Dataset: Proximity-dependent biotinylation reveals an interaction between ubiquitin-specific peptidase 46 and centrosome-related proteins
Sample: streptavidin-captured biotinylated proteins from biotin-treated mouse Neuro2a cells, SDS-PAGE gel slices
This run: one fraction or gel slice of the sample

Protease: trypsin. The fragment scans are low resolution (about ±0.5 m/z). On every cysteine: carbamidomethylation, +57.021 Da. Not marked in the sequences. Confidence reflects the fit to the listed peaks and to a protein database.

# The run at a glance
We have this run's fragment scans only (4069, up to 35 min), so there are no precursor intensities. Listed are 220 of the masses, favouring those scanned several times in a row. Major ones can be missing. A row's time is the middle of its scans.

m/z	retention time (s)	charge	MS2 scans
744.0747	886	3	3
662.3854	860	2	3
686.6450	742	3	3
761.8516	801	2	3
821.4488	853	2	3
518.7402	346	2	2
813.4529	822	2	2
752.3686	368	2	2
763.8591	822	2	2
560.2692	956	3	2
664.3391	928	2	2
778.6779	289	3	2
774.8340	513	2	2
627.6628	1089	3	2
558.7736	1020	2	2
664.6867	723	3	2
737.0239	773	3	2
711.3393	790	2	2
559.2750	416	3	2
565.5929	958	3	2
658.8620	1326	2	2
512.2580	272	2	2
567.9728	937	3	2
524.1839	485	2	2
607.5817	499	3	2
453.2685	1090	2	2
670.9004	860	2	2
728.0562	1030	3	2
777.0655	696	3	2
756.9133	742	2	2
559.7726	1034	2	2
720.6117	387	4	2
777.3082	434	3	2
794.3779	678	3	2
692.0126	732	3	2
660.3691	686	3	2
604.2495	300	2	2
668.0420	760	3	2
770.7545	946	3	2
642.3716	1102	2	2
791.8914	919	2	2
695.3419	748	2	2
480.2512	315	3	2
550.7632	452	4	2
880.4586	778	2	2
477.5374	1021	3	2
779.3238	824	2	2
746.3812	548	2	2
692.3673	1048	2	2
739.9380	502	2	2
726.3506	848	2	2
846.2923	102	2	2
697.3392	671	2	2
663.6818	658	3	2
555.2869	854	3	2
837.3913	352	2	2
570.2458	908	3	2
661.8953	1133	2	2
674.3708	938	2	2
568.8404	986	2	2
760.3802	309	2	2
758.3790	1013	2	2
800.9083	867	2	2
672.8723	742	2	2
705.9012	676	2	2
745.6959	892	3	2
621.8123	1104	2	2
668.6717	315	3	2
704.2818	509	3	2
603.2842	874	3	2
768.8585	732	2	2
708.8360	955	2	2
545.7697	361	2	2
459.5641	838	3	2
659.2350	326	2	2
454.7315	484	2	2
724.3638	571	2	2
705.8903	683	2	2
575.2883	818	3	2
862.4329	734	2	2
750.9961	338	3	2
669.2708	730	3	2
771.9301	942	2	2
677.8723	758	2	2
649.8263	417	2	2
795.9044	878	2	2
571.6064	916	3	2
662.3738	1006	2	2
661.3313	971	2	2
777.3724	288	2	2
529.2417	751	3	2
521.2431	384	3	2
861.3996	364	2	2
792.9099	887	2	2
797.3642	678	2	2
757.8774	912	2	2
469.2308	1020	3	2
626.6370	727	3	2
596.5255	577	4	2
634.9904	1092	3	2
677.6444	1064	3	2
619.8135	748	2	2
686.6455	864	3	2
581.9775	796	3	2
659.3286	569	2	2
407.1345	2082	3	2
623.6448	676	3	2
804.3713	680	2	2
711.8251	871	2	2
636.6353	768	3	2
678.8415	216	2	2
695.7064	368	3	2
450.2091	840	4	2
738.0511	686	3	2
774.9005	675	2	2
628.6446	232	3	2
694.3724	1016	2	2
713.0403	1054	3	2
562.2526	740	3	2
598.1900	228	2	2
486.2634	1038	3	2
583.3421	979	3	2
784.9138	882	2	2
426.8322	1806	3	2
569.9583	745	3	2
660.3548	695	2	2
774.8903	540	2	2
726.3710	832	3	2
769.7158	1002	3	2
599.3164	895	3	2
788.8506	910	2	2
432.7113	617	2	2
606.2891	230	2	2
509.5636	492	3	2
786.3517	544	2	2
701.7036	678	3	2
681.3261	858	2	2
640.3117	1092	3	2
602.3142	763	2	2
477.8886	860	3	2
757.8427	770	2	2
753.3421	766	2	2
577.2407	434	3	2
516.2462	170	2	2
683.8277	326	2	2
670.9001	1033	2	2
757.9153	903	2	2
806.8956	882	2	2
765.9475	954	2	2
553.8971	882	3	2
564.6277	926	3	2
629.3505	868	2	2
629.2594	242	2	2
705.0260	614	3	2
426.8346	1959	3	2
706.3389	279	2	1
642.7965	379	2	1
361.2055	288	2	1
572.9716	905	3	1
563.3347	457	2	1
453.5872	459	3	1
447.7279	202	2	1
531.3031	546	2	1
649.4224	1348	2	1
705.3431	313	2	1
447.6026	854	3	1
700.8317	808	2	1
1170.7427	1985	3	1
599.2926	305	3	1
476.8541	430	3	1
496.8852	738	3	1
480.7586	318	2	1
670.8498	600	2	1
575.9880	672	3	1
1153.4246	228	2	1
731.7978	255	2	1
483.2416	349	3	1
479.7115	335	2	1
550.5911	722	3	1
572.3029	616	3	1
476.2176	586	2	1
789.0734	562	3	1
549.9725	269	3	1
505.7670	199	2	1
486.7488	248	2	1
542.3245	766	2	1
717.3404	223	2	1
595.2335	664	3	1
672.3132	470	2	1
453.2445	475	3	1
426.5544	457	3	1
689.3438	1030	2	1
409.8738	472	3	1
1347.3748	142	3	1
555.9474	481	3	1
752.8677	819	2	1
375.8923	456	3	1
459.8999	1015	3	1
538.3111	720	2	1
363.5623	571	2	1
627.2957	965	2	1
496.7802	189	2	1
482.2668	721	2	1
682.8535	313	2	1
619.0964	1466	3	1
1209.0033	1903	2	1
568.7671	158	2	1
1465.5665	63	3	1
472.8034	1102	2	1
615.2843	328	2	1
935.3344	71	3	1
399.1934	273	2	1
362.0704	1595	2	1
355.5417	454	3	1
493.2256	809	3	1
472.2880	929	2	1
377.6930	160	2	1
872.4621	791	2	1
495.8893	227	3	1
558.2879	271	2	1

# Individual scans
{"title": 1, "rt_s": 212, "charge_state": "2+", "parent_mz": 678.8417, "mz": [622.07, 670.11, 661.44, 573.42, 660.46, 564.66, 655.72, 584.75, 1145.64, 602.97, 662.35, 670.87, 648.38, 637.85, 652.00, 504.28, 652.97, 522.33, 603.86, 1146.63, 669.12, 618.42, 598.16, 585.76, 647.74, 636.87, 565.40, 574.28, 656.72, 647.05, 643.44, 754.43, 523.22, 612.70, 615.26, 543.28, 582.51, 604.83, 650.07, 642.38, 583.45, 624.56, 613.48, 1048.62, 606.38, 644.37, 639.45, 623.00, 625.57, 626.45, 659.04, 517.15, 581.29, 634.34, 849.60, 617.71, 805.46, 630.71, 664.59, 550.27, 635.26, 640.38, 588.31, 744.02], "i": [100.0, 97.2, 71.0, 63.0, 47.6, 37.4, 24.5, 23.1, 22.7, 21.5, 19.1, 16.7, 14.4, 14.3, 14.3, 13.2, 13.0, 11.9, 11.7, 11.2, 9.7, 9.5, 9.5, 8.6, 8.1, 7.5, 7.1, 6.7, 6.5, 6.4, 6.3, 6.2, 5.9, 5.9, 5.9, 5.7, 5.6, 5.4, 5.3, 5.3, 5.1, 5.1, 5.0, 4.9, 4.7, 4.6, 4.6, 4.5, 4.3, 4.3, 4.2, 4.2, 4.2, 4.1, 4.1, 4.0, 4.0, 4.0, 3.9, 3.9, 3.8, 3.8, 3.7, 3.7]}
Assignment: NPPENSDIGTGKK
Match probability: 98%
What each peak is:
m/z 805.46: y8
m/z 1048.62: y10 +EN
m/z 1145.64: y11 +P
m/z 573.42: y11 2+
m/z 622.07: y12 2+ +P
m/z 639.45: b6
m/z 754.43: b7 +D
m/z 670.11: prec-H2O 2+
m/z 1146.63: y11 isotope

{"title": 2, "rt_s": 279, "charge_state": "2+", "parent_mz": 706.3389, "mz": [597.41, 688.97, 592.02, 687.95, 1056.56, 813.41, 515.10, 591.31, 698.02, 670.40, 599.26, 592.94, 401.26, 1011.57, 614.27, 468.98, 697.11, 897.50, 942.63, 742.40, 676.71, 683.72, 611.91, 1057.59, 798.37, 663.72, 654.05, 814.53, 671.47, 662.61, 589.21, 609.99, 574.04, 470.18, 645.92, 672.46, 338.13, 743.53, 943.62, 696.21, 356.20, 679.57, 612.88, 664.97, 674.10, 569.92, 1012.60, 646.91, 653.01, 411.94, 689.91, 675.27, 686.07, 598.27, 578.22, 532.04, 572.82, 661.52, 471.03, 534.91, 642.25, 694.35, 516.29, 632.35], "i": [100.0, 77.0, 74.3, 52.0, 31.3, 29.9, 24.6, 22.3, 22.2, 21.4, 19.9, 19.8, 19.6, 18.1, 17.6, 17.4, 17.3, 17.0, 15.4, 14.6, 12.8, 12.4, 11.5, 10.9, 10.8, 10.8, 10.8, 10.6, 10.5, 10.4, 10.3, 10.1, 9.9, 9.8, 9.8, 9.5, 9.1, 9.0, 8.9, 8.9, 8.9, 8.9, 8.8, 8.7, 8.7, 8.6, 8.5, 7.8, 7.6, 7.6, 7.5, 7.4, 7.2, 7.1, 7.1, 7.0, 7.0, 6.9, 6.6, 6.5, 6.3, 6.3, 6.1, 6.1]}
Assignment: AFHNEAQVNPER
Match probability: 99%
What each peak is:
m/z 401.26: y3 +PER
m/z 614.27: y5 +VN
m/z 742.40: y6 +Q
m/z 813.41: y7 +A
m/z 942.63: y8 +E
m/z 1056.56: y9 +N
m/z 597.41: y10 2+ +H
m/z 356.20: b3 +AFH
m/z 599.26: b5 +NE
m/z 670.40: b6 +A
m/z 798.37: b7 +Q
m/z 897.50: b8 +V
m/z 1011.57: b9 +N
m/z 338.13: b3-H2O
m/z 642.25: a6
m/z 671.47: b6 isotope
m/z 743.53: y6 isotope
m/z 814.53: y7 isotope
m/z 943.62: y8 isotope
m/z 1012.60: b9 isotope
m/z 1057.59: y9 isotope

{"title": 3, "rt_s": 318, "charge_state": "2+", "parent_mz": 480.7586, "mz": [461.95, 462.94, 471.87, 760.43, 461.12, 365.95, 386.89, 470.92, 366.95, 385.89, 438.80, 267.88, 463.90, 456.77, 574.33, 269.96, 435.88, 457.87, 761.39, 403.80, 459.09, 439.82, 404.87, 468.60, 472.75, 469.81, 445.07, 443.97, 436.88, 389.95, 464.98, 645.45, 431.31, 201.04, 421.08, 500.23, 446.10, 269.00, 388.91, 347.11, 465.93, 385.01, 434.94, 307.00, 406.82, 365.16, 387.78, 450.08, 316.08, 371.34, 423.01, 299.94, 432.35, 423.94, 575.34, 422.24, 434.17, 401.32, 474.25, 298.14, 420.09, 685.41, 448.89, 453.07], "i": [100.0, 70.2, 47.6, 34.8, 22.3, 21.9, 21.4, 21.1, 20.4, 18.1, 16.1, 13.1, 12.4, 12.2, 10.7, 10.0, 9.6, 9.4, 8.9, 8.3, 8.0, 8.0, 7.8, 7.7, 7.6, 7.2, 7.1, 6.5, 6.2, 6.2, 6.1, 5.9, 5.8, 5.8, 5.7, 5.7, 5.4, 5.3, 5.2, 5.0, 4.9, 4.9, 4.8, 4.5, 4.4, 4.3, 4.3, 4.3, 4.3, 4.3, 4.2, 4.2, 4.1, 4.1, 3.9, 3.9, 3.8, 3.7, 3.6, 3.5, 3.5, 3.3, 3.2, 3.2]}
Assignment: VTDALNATR
Match probability: 99%
What each peak is:
m/z 347.11: y3 +ATR
m/z 461.12: y4 +N
m/z 574.33: y5 +L
m/z 645.45: y6 +A
m/z 760.43: y7 +D
m/z 201.04: b2 +VT
m/z 316.08: b3 +D
m/z 386.89: b4 +A
m/z 500.23: b5 +L
m/z 685.41: b7 +NA
m/z 298.14: b3-H2O
m/z 471.87: prec-H2O 2+
m/z 387.78: b4 isotope
m/z 575.34: y5 isotope
m/z 761.39: y7 isotope

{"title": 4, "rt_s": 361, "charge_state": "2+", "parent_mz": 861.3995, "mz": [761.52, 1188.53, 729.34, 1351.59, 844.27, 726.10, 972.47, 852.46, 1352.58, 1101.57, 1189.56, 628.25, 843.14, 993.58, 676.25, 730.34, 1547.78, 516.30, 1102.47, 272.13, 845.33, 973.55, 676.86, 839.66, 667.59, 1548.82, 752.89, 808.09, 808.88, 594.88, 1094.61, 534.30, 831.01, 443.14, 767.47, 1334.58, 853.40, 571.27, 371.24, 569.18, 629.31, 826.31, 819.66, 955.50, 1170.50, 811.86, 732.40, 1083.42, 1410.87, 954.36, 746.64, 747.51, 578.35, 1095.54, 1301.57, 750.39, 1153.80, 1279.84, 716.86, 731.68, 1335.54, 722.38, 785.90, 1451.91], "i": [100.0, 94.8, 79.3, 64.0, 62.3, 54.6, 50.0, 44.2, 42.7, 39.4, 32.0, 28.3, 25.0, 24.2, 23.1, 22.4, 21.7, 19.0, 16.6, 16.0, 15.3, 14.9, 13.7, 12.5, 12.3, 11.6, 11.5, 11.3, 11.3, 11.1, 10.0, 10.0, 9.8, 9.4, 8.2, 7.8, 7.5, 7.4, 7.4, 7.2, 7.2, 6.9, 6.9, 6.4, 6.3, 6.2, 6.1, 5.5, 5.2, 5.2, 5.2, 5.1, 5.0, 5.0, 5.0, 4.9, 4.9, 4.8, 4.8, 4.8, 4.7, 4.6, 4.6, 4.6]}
Assignment: TVAVYSEQDTGQMHR
Match probability: 99%
What each peak is:
m/z 443.14: y3 +MHR
m/z 571.27: y4 +Q
m/z 628.25: y5 +G
m/z 729.34: y6 +T
m/z 844.27: y7 +D
m/z 972.47: y8 +Q
m/z 1101.57: y9 +E
m/z 1188.53: y10 +S
m/z 594.88: y10 2+
m/z 1351.59: y11 +Y
m/z 676.25: y11 2+
m/z 726.10: y12 2+ +V
m/z 761.52: y13 2+ +A
m/z 272.13: b3 +TVA
m/z 371.24: b4 +V
m/z 534.30: b5 +Y
m/z 750.39: b7 +SE
m/z 993.58: b9 +QD
m/z 1094.61: b10 +T
m/z 1279.84: b12 +GQ
m/z 1410.87: b13 +M
m/z 1547.78: b14 +H
m/z 826.31: y7-H2O
m/z 954.36: y8-H2O
m/z 955.50: y8-NH3
m/z 1083.42: y9-H2O
m/z 1170.50: y10-H2O
m/z 1334.58: y11-NH3
m/z 667.59: y11-H2O 2+
m/z 716.86: y12-H2O 2+
m/z 516.30: b5-H2O
m/z 732.40: b7-H2O
m/z 722.38: a7
m/z 852.46: prec-H2O 2+
m/z 629.31: y5 isotope
m/z 730.34: y6 isotope
m/z 845.33: y7 isotope
m/z 973.55: y8 isotope
m/z 1095.54: b10 isotope
m/z 1102.47: y9 isotope
m/z 1189.56: y10 isotope
m/z 1335.54: y11-NH3 isotope
m/z 1352.58: y11 isotope
m/z 1548.82: b14 isotope

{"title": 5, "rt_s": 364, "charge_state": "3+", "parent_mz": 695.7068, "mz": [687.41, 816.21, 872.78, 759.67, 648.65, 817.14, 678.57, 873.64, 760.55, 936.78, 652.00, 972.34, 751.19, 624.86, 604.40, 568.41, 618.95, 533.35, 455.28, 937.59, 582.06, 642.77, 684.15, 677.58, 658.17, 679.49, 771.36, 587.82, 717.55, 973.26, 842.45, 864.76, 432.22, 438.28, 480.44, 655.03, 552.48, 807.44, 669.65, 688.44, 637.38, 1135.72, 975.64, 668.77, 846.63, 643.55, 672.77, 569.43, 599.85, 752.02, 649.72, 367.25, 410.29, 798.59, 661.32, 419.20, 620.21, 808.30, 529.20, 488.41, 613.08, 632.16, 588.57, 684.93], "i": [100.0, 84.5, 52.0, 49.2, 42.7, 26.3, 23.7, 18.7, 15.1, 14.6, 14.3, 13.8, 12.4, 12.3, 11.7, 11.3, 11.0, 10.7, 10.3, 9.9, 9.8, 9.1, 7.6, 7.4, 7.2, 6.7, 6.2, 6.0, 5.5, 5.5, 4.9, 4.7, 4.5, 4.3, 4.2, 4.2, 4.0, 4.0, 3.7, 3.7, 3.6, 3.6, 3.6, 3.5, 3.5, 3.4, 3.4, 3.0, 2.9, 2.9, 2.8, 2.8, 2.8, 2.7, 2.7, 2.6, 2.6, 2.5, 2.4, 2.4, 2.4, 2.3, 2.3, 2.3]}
Assignment: AAAQLLQSQAQQSGAQQTKK
Match probability: 99%
What each peak is:
m/z 975.64: y9
m/z 552.48: y10 2+ +Q
m/z 587.82: y11 2+ +A
m/z 652.00: y12 2+ +Q
m/z 759.67: y14 2+ +QS
m/z 816.21: y15 2+ +L
m/z 872.78: y16 2+ +L
m/z 582.06: y16 3+
m/z 936.78: y17 2+ +Q
m/z 624.86: y17 3+
m/z 972.34: y18 2+ +A
m/z 648.65: y18 3+
m/z 455.28: b5
m/z 568.41: b6 +L
m/z 438.28: b5-NH3
m/z 678.57: b7-H2O
m/z 569.43: b6 isotope

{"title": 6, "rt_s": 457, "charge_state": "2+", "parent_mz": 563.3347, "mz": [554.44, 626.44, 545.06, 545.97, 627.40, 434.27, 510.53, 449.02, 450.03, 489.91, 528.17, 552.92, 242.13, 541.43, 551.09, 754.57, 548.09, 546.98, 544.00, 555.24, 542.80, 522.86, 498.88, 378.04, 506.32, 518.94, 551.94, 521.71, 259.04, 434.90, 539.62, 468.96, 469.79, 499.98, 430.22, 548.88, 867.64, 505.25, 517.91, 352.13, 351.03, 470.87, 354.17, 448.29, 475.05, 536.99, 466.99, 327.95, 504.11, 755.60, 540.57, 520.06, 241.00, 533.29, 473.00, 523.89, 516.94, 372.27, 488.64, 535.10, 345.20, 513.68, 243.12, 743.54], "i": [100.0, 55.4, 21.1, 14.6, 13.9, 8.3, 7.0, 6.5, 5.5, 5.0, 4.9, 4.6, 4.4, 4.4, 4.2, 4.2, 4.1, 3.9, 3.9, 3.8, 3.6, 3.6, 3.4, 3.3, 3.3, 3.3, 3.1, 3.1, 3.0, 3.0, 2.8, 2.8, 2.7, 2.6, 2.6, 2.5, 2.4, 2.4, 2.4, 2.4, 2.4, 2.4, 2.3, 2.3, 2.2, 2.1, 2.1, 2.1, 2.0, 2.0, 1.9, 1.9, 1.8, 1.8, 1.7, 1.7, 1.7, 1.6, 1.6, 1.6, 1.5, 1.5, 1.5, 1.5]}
Assignment: EELKPVALAR
Match probability: 95%
What each peak is:
m/z 430.22: y4
m/z 626.44: y6 +PV
m/z 754.57: y7 +K
m/z 867.64: y8 +L
m/z 434.27: y8 2+
m/z 259.04: b2 +EE
m/z 354.17: b3-H2O
m/z 554.44: prec-H2O 2+
m/z 627.40: y6 isotope
m/z 755.60: y7 isotope

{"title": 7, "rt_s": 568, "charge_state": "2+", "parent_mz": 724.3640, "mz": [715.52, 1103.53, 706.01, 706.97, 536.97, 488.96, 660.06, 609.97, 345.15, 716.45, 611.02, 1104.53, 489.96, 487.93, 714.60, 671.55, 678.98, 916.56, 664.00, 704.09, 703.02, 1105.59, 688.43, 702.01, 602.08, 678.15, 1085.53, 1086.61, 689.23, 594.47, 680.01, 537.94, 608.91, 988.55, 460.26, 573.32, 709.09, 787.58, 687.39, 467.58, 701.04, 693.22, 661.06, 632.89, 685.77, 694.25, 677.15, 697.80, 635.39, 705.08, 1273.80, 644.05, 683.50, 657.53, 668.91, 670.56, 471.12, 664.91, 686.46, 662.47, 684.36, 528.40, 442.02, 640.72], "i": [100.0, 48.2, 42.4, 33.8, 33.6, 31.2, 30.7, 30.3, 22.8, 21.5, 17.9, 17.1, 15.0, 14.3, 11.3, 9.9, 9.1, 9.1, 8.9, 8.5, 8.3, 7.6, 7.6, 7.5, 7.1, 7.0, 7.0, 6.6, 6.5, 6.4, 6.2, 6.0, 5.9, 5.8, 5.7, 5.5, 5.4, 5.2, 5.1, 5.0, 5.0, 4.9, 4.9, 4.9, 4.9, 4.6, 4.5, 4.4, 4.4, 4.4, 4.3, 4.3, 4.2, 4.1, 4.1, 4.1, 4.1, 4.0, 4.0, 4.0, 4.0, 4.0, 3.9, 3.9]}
Assignment: EMDRETLIDVAR
Match probability: 99%
What each peak is:
m/z 345.15: y3 +VAR
m/z 460.26: y4 +D
m/z 573.32: y5 +I
m/z 686.46: y6 +L
m/z 787.58: y7 +T
m/z 916.56: y8 +E
m/z 536.97: y9 2+ +R
m/z 594.47: y10 2+ +D
m/z 660.06: y11 2+ +M
m/z 988.55: b8
m/z 1103.53: b9 +D
m/z 1273.80: b11 +VA
m/z 1085.53: b9-H2O
m/z 715.52: prec-H2O 2+
m/z 1104.53: b9 isotope

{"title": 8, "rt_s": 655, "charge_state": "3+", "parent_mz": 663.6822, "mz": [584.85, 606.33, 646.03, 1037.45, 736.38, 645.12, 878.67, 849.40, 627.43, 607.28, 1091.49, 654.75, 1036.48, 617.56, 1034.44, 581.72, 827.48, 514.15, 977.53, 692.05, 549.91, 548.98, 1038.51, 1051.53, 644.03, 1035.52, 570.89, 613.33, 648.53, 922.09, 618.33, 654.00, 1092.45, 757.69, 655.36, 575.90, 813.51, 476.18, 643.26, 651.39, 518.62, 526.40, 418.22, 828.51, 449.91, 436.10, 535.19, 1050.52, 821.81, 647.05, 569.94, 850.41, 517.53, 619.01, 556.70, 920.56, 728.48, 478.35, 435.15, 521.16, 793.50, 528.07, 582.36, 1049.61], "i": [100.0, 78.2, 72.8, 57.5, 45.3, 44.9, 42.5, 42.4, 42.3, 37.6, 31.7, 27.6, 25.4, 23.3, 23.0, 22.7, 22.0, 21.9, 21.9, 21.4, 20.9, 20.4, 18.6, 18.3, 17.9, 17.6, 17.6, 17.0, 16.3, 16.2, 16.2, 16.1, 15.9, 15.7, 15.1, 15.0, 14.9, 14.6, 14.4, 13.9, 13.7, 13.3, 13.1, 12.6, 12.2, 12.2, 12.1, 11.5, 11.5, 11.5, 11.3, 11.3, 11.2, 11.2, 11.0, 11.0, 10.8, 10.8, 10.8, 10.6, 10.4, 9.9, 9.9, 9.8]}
Assignment: AIKNDSVVAGGGAIEMELSK
Match probability: 99%
What each peak is:
m/z 476.18: y4
m/z 607.28: y5 +M
m/z 736.38: y6 +E
m/z 849.40: y7 +I
m/z 920.56: y8 +A
m/z 977.53: y9 +G
m/z 1034.44: y10 +G
m/z 1091.49: y11 +G
m/z 581.72: y12 2+ +A
m/z 827.48: b8
m/z 449.91: b9 2+ +A
m/z 478.35: b10 2+ +G
m/z 535.19: b12 2+ +GG
m/z 570.89: b13 2+ +A
m/z 627.43: b14 2+ +I
m/z 692.05: b15 2+ +E
m/z 821.81: b17 2+ +ME
m/z 878.67: b18 2+ +L
m/z 922.09: b19 2+ +S
m/z 1051.53: b12-H2O
m/z 828.51: b8 isotope
m/z 850.41: y7 isotope
m/z 1035.52: y10 isotope
m/z 1092.45: y11 isotope

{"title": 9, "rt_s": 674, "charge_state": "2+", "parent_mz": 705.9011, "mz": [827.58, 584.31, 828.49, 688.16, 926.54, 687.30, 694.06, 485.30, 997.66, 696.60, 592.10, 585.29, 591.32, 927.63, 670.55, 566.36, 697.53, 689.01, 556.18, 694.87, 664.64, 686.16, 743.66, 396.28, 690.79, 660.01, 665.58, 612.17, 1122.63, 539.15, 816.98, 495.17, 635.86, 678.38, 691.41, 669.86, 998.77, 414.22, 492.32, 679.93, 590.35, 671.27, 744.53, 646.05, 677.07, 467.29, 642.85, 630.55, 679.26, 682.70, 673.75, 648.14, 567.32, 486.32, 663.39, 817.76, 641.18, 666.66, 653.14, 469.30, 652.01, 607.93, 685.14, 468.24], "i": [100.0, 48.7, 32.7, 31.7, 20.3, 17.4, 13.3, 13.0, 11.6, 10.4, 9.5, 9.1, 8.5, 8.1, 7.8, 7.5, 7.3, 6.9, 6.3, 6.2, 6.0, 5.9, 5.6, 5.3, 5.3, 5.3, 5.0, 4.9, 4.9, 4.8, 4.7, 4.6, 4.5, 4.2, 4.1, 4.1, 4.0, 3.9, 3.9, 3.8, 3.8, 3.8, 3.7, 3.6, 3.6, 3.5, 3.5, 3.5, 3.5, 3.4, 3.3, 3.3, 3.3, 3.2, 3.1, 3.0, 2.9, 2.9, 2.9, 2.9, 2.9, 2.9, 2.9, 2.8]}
Assignment: GAVDAAVPTNIIAAK
Match probability: 90%
What each peak is:
m/z 827.58: y8
m/z 926.54: y9 +V
m/z 997.66: y10 +A
m/z 414.22: b5
m/z 485.30: b6 +A
m/z 584.31: b7 +V
m/z 1122.63: b12
m/z 396.28: b5-H2O
m/z 467.29: b6-H2O
m/z 566.36: b7-H2O
m/z 663.39: b8-H2O
m/z 486.32: b6 isotope
m/z 567.32: b7-H2O isotope
m/z 585.29: b7 isotope
m/z 828.49: y8 isotope
m/z 927.63: y9 isotope
m/z 998.77: y10 isotope

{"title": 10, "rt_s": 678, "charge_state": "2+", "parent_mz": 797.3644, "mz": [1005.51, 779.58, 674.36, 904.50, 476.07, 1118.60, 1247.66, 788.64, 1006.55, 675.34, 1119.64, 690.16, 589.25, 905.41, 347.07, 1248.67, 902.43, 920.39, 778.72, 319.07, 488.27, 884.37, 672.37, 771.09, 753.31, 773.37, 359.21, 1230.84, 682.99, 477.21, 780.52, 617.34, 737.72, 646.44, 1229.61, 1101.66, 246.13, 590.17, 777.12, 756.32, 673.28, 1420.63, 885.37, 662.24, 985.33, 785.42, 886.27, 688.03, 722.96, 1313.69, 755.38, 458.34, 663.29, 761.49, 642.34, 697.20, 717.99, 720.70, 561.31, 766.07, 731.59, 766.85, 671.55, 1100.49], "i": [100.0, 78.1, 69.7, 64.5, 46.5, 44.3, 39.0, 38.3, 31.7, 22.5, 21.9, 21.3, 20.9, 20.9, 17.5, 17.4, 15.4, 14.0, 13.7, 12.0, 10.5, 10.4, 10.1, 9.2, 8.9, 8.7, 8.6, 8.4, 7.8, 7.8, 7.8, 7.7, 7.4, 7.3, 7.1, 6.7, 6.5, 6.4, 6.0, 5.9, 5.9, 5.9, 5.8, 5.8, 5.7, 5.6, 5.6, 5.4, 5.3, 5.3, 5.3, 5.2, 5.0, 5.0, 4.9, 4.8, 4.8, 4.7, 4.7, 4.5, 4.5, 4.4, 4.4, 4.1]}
Assignment: CWELTTEGEEIAR
Match probability: 99%
What each peak is:
m/z 246.13: y2 +AR
m/z 359.21: y3 +I
m/z 488.27: y4 +E
m/z 617.34: y5 +E
m/z 674.36: y6 +G
m/z 904.50: y8 +TE
m/z 1005.51: y9 +T
m/z 1118.60: y10 +L
m/z 1247.66: y11 +E
m/z 347.07: b2 +CW
m/z 476.07: b3 +E
m/z 589.25: b4 +L
m/z 690.16: b5 +T
m/z 920.39: b7 +TE
m/z 785.42: y7-H2O
m/z 1100.49: y10-H2O
m/z 1229.61: y11-H2O
m/z 672.37: b5-H2O
m/z 773.37: b6-H2O
m/z 902.43: b7-H2O
m/z 319.07: a2
m/z 561.31: a4
m/z 662.24: a5
m/z 788.64: prec-H2O 2+
m/z 477.21: b3 isotope
m/z 590.17: b4 isotope
m/z 675.34: y6 isotope
m/z 905.41: y8 isotope
m/z 1006.55: y9 isotope
m/z 1119.64: y10 isotope
m/z 1248.67: y11 isotope

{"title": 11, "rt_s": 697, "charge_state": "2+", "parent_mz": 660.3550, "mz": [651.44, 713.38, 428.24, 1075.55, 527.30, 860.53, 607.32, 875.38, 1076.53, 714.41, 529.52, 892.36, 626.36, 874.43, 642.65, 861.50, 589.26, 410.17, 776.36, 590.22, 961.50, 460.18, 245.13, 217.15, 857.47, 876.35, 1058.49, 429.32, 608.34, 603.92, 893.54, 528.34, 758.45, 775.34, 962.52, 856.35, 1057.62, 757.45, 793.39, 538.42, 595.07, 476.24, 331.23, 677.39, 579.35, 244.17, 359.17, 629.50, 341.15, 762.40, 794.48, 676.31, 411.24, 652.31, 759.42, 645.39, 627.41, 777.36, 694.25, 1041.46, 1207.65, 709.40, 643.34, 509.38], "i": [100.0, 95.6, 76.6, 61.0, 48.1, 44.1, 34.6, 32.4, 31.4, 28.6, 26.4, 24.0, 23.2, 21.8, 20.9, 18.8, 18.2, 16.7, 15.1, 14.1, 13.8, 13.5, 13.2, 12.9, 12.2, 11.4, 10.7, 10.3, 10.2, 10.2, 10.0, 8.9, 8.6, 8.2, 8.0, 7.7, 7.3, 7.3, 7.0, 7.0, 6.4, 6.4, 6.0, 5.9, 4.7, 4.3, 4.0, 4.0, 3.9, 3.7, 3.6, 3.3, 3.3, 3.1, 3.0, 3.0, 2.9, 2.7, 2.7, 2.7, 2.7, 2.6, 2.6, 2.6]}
Assignment: IMNTFSVVPSPK
Match probability: 99%
What each peak is:
m/z 244.17: y2 +PK
m/z 428.24: y4 +PS
m/z 527.30: y5 +V
m/z 626.36: y6 +V
m/z 713.38: y7 +S
m/z 860.53: y8 +F
m/z 961.50: y9 +T
m/z 1075.55: y10 +N
m/z 538.42: y10 2+
m/z 603.92: y11 2+ +M
m/z 245.13: b2 +IM
m/z 359.17: b3 +N
m/z 460.18: b4 +T
m/z 607.32: b5 +F
m/z 694.25: b6 +S
m/z 793.39: b7 +V
m/z 892.36: b8 +V
m/z 410.17: y4-H2O
m/z 509.38: y5-H2O
m/z 1057.62: y10-H2O
m/z 341.15: b3-H2O
m/z 589.26: b5-H2O
m/z 676.31: b6-H2O
m/z 677.39: b6-NH3
m/z 775.34: b7-H2O
m/z 776.36: b7-NH3
m/z 874.43: b8-H2O
m/z 875.38: b8-NH3
m/z 217.15: a2
m/z 579.35: a5
m/z 1058.49: b10-H2O or y10-NH3
m/z 651.44: prec-H2O 2+
m/z 429.32: y4 isotope
m/z 528.34: y5 isotope
m/z 627.41: y6 isotope
m/z 714.41: y7 isotope
m/z 777.36: b7-NH3 isotope
m/z 794.48: b7 isotope
m/z 861.50: y8 isotope
m/z 876.35: b8-NH3 isotope
m/z 893.54: b8 isotope
m/z 962.52: y9 isotope

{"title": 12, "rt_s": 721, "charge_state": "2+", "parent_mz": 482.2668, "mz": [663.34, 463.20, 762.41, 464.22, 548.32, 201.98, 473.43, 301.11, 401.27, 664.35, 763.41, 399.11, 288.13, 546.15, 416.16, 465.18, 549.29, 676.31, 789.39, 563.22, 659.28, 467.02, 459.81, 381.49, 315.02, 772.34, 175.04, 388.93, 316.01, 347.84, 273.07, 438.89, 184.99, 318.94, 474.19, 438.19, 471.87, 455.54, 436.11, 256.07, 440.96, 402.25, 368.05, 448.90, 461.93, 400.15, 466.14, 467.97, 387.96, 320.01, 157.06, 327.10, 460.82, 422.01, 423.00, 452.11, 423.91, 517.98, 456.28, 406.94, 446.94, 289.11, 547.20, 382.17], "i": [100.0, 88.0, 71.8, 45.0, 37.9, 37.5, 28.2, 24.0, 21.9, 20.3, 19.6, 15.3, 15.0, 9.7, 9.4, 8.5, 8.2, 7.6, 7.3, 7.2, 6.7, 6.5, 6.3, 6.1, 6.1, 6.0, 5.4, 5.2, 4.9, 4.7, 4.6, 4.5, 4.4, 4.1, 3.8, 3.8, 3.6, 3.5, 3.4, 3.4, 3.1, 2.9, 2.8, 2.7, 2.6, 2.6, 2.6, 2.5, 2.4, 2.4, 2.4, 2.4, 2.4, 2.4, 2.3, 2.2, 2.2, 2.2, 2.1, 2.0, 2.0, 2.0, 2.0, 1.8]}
Assignment: SNVDFLLR
Match probability: 99%
What each peak is:
m/z 175.04: y1 +R
m/z 288.13: y2 +L
m/z 401.27: y3 +L
m/z 548.32: y4 +F
m/z 663.34: y5 +D
m/z 762.41: y6 +V
m/z 201.98: b2 +SN
m/z 301.11: b3 +V
m/z 416.16: b4 +D
m/z 563.22: b5 +F
m/z 676.31: b6 +L
m/z 789.39: b7 +L
m/z 157.06: y1-H2O
m/z 184.99: b2-NH3
m/z 399.11: b4-NH3
m/z 546.15: b5-NH3
m/z 659.28: b6-NH3
m/z 772.34: b7-NH3
m/z 273.07: a3
m/z 473.43: prec-H2O 2+
m/z 400.15: b4-NH3 isotope
m/z 402.25: y3 isotope
m/z 547.20: b5-NH3 isotope
m/z 549.29: y4 isotope
m/z 664.35: y5 isotope
m/z 763.41: y6 isotope

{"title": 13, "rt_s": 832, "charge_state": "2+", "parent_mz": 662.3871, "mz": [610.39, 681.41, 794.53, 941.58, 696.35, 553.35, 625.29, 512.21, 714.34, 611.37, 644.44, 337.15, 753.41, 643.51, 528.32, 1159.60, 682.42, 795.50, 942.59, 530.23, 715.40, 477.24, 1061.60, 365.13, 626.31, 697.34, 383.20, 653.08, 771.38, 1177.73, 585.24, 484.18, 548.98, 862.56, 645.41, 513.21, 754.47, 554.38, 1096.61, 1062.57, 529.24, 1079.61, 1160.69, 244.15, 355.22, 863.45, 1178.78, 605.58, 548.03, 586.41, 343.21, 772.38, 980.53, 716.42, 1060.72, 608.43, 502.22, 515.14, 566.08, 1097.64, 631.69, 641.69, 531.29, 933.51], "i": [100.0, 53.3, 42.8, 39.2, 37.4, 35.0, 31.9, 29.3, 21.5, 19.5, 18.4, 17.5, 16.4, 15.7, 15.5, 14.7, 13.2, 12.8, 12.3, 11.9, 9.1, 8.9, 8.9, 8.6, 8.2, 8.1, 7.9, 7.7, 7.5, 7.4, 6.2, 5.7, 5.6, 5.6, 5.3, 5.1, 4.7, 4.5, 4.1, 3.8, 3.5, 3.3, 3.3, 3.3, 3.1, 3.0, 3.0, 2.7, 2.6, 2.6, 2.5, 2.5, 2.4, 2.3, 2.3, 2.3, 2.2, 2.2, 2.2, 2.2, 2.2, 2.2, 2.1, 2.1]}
Assignment: [-17.0265]-QGTIFLAGPPLVK
Match probability: 99%
What each peak is:
m/z 553.35: y5
m/z 610.39: y6 +G
m/z 681.41: y7 +A
m/z 794.53: y8 +L
m/z 941.58: y9 +F
m/z 528.32: y10 2+ +I
m/z 383.20: b4
m/z 530.23: b5 +F
m/z 714.34: b7 +LA
m/z 771.38: b8 +G
m/z 1177.73: b12
m/z 365.13: b4-H2O
m/z 512.21: b5-H2O
m/z 625.29: b6-H2O
m/z 696.35: b7-H2O
m/z 753.41: b8-H2O
m/z 1060.72: b11-H2O
m/z 1061.60: b11-NH3
m/z 1159.60: b12-H2O
m/z 355.22: a4
m/z 502.22: a5
m/z 531.29: b5 isotope
m/z 554.38: y5 isotope
m/z 611.37: y6 isotope
m/z 682.42: y7 isotope
m/z 715.40: b7 isotope
m/z 772.38: b8 isotope
m/z 795.50: y8 isotope
m/z 942.59: y9 isotope
m/z 1062.57: b11-NH3 isotope
m/z 1178.78: b12 isotope

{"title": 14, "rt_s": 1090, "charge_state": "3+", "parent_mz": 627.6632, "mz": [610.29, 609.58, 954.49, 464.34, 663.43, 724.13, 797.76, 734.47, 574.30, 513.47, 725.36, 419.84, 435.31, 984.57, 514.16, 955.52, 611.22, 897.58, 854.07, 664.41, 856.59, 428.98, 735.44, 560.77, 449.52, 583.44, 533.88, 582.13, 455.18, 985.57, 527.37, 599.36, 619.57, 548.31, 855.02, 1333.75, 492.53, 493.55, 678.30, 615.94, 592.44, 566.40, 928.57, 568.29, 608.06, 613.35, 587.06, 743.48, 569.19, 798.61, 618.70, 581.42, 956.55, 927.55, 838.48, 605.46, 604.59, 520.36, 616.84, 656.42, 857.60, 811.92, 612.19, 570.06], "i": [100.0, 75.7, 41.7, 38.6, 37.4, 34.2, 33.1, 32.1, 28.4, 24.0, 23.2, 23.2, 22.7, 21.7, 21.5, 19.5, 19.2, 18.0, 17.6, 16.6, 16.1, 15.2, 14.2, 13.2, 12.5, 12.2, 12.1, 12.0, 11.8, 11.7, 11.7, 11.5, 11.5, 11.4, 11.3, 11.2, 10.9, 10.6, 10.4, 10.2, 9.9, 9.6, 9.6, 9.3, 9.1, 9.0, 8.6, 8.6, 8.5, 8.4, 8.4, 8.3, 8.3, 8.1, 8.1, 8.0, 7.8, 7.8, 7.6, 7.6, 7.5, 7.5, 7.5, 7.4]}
Assignment: IQEGVESLAGYADIFLR
Match probability: 99%
What each peak is:
m/z 435.31: y3 +FLR
m/z 548.31: y4 +I
m/z 663.43: y5 +D
m/z 734.47: y6 +A
m/z 897.58: y7 +Y
m/z 449.52: y7 2+
m/z 954.49: y8 +G
m/z 513.47: y9 2+ +A
m/z 613.35: y11 2+ +SL
m/z 527.37: b5
m/z 656.42: b6 +E
m/z 743.48: b7 +S
m/z 856.59: b8 +L
m/z 428.98: b8 2+
m/z 927.55: b9 +A
m/z 464.34: b9 2+
m/z 984.57: b10 +G
m/z 574.30: b11 2+ +Y
m/z 610.29: b12 2+ +A
m/z 1333.75: b13 +D
m/z 724.13: b14 2+ +I
m/z 797.76: b15 2+ +F
m/z 854.07: b16 2+ +L
m/z 604.59: y11-H2O 2+
m/z 838.48: b8-H2O
m/z 419.84: b8-H2O 2+
m/z 664.41: y5 isotope
m/z 735.44: y6 isotope
m/z 857.60: b8 isotope
m/z 955.52: y8 isotope
m/z 985.57: b10 isotope

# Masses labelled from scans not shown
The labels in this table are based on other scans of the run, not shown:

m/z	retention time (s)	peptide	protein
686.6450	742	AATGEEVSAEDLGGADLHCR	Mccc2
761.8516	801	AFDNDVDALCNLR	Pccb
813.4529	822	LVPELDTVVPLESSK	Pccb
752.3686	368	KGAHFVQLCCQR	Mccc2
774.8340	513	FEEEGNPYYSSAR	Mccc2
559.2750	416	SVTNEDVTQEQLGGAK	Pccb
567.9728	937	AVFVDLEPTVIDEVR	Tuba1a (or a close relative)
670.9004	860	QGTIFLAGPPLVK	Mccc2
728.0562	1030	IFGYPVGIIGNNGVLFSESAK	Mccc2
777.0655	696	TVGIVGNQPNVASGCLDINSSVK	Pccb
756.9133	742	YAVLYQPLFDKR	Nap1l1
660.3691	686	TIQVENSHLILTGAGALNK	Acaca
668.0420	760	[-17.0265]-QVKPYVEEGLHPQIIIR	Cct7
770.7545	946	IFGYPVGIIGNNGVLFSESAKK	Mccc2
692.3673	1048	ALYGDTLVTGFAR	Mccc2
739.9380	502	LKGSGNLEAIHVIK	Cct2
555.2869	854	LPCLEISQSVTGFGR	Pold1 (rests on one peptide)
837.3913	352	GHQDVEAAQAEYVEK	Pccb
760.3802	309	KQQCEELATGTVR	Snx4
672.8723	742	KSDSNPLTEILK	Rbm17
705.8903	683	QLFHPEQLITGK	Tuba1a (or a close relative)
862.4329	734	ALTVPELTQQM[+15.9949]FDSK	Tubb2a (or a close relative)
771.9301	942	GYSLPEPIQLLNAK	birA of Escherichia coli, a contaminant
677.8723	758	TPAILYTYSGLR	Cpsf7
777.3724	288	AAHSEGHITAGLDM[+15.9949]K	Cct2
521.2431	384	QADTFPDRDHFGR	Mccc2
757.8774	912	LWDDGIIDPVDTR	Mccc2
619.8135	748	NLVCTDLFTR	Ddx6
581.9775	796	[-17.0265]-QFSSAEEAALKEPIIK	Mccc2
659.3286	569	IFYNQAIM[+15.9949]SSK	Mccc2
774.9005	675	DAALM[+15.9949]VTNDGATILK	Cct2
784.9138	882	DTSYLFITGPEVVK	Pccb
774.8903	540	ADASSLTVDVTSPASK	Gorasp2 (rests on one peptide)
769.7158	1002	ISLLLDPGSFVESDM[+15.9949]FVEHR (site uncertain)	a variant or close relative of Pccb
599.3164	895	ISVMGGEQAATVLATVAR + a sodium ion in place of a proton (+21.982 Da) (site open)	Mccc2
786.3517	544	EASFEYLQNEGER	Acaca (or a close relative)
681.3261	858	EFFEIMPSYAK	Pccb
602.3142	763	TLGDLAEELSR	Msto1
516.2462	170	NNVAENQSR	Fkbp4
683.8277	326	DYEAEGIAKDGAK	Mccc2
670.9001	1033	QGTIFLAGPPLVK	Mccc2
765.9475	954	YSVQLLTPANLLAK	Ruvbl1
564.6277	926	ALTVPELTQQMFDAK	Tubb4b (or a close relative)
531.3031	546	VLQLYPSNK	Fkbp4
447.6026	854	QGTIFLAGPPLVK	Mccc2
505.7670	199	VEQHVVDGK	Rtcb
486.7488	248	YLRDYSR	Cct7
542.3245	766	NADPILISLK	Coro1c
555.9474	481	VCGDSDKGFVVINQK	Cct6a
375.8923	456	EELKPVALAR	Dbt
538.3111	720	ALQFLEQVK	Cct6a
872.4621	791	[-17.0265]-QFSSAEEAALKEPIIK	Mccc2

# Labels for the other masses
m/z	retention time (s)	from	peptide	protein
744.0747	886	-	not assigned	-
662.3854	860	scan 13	[-17.0265]-QGTIFLAGPPLVK	Mccc2
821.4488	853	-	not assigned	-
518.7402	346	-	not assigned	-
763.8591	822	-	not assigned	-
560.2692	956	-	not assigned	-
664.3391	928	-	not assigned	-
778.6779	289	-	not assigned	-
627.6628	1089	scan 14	IQEGVESLAGYADIFLR	Pccb
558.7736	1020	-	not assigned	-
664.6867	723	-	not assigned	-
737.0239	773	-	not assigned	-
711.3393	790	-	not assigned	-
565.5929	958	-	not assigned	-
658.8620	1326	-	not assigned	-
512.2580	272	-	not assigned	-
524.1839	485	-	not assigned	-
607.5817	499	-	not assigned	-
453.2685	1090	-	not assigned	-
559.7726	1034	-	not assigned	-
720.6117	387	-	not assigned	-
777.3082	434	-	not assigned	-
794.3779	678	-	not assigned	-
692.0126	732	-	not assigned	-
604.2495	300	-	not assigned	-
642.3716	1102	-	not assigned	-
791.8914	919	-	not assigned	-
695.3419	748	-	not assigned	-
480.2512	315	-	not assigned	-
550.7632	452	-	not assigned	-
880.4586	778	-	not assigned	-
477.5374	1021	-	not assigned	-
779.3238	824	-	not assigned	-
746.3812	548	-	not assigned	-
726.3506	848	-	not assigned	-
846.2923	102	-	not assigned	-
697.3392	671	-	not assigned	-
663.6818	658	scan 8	AIKNDSVVAGGGAIEMELSK	Cct7
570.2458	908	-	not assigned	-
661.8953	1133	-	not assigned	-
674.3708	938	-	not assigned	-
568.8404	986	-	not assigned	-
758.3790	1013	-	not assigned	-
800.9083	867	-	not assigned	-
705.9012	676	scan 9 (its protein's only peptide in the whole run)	GAVDAAVPTNIIAAK	Atp6v1h (rests on one peptide)
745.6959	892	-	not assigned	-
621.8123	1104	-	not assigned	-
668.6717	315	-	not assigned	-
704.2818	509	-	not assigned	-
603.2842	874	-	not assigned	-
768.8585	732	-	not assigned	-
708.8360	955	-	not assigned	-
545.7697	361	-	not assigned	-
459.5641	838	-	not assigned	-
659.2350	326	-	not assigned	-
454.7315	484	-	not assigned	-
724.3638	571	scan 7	EMDRETLIDVAR	Cct6a
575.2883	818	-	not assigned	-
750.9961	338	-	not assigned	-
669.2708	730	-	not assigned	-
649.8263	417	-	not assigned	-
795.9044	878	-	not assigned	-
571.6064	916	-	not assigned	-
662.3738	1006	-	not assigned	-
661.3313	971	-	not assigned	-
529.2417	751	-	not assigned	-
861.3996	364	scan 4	TVAVYSEQDTGQMHR	Pc
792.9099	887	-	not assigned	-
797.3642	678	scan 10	CWELTTEGEEIAR	Farsa
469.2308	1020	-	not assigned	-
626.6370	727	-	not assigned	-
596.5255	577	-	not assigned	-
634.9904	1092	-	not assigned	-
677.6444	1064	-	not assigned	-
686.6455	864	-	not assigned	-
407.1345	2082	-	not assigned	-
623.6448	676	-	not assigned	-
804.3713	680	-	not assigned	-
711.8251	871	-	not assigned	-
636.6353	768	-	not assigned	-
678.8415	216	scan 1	NPPENSDIGTGKK	Eif5
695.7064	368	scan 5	AAAQLLQSQAQQSGAQQTKK	Septin11
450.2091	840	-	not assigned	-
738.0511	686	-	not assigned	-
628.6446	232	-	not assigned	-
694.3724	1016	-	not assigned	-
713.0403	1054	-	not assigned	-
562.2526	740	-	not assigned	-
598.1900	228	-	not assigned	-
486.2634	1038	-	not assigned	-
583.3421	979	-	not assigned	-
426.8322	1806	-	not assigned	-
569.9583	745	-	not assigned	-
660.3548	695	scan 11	IMNTFSVVPSPK	Tubb4b (or a close relative)
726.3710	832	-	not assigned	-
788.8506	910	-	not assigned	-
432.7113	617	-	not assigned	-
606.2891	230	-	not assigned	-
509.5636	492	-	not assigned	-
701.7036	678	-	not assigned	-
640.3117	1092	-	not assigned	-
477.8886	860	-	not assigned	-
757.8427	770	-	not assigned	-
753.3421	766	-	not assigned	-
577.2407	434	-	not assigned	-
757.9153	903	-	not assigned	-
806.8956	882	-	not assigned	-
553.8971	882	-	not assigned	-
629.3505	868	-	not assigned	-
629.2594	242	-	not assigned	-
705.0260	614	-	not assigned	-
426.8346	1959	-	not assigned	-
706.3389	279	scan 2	AFHNEAQVNPER	Tcp1
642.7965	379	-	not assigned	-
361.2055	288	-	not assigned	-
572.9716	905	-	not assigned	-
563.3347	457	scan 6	EELKPVALAR	Dbt
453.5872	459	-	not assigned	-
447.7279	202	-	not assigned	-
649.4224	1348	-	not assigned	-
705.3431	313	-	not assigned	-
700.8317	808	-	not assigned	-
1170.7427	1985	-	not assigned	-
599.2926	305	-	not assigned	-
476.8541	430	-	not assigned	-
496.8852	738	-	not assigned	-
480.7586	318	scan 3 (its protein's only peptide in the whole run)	VTDALNATR	Hspd1 (rests on one peptide)
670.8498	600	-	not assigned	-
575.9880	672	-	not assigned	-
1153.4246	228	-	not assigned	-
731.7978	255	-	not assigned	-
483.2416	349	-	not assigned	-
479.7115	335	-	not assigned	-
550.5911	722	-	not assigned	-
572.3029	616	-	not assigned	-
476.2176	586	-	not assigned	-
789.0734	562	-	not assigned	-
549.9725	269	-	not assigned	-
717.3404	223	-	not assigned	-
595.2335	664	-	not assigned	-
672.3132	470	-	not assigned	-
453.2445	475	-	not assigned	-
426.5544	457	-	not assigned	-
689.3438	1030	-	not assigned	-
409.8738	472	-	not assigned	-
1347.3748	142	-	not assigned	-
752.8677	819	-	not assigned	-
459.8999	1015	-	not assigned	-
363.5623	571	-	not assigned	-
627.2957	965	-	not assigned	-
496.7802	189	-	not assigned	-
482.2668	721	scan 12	SNVDFLLR	Mccc1
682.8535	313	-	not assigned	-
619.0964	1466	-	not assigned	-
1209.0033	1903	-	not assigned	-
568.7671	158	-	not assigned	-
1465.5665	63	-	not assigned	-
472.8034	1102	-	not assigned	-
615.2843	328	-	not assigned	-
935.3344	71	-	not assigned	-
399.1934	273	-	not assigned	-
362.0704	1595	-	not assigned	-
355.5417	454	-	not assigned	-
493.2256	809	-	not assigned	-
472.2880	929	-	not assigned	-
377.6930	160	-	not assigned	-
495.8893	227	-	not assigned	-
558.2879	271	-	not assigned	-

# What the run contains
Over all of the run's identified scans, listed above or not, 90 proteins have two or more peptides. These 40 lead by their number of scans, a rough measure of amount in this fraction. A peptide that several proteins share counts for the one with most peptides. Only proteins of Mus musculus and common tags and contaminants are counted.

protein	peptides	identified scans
Methylcrotonoyl-CoA carboxylase beta chain, mitochondrial (Mccc2, Q3ULD5)	46	109
Propionyl-CoA carboxylase beta chain, mitochondrial (Pccb, Q99MN9)	40	86
Pyruvate carboxylase, mitochondrial (Pc, Q05920)	41	51
T-complex protein 1 subunit beta (Cct2, P80314)	33	50
T-complex protein 1 subunit delta (Cct4, P80315)	31	43
T-complex protein 1 subunit eta (Cct7, P80313)	32	42
Acetyl-CoA carboxylase 1 (Acaca, Q5SWU9)	32	36
Tubulin beta-2A chain (Tubb2a, Q7TMM9)	20	34
Keratin, type II cytoskeletal 1 (KRT1, P04264, Homo sapiens), a common contaminant	25	33
Peripherin (Prph, P15331)	27	29
Propionyl-CoA carboxylase alpha chain, mitochondrial (Pcca, Q91ZA3)	22	25
Methylcrotonoyl-CoA carboxylase subunit alpha, mitochondrial (Mccc1, Q99MR8)	21	24
T-complex protein 1 subunit theta (Cct8, P42932)	22	22
Phenylalanine--tRNA ligase alpha subunit (Farsa, Q8C0C7)	18	22
Tubulin alpha-1A chain (Tuba1a, P68369) (or a close relative)	15	22
ATP synthase F(1) complex subunit alpha, mitochondrial (Atp5f1a, Q03265)	19	21
Protein disulfide-isomerase A3 (Pdia3, P27773)	19	20
Peptidyl-prolyl cis-trans isomerase FKBP4 (Fkbp4, P30416)	18	20
Keratin, type I cytoskeletal 9 (KRT9, P35527, Homo sapiens), a common contaminant	13	19
Lipoamide acyltransferase component of branched-chain alpha-keto acid dehydrogenase complex, mitochondrial (Dbt, P53395)	14	18
Keratin, type I cytoskeletal 10 (KRT10, P13645, Homo sapiens), a common contaminant	15	17
Keratin, type II cytoskeletal 2 epidermal (KRT2, P35908, Homo sapiens), a common contaminant	14	17
Trypsin (P00761, Sus scrofa), a common contaminant	7	17
Aspartate--tRNA ligase, cytoplasmic (Dars1, Q922B2)	14	16
Vimentin (Vim, P20152)	13	13
Sorting nexin-4 (Snx4, Q91YJ2)	12	13
Heat shock cognate 71 kDa protein (Hspa8, P63017)	12	12
T-complex protein 1 subunit zeta (Cct6a, P80317)	10	12
Eukaryotic translation initiation factor 5 (Eif5, P59325)	11	11
DnaJ homolog subfamily C member 7 (Dnajc7, Q9QYI3)	11	11
Septin-11 (Septin11, Q8C1B7)	9	9
RuvB-like 1 (Ruvbl1, P60122)	7	9
Tubulin beta-4B chain (Tubb4b, P68372)	5	9
Protein RCC2 (Rcc2, Q8BK67)	7	7
Cleavage and polyadenylation specificity factor subunit 7 (Cpsf7, Q8BTV2)	5	7
Splicing factor 45 (Rbm17, Q8JZX4)	6	6
ATP synthase F(1) complex catalytic subunit beta, mitochondrial (Atp5f1b, P56480)	6	6
26S proteasome regulatory subunit 4 (Psmc1, P62192)	6	6
RNA-splicing ligase RtcB homolog (Rtcb, Q99LF4)	6	6
T-complex protein 1 subunit alpha (Tcp1, P11983)	6	6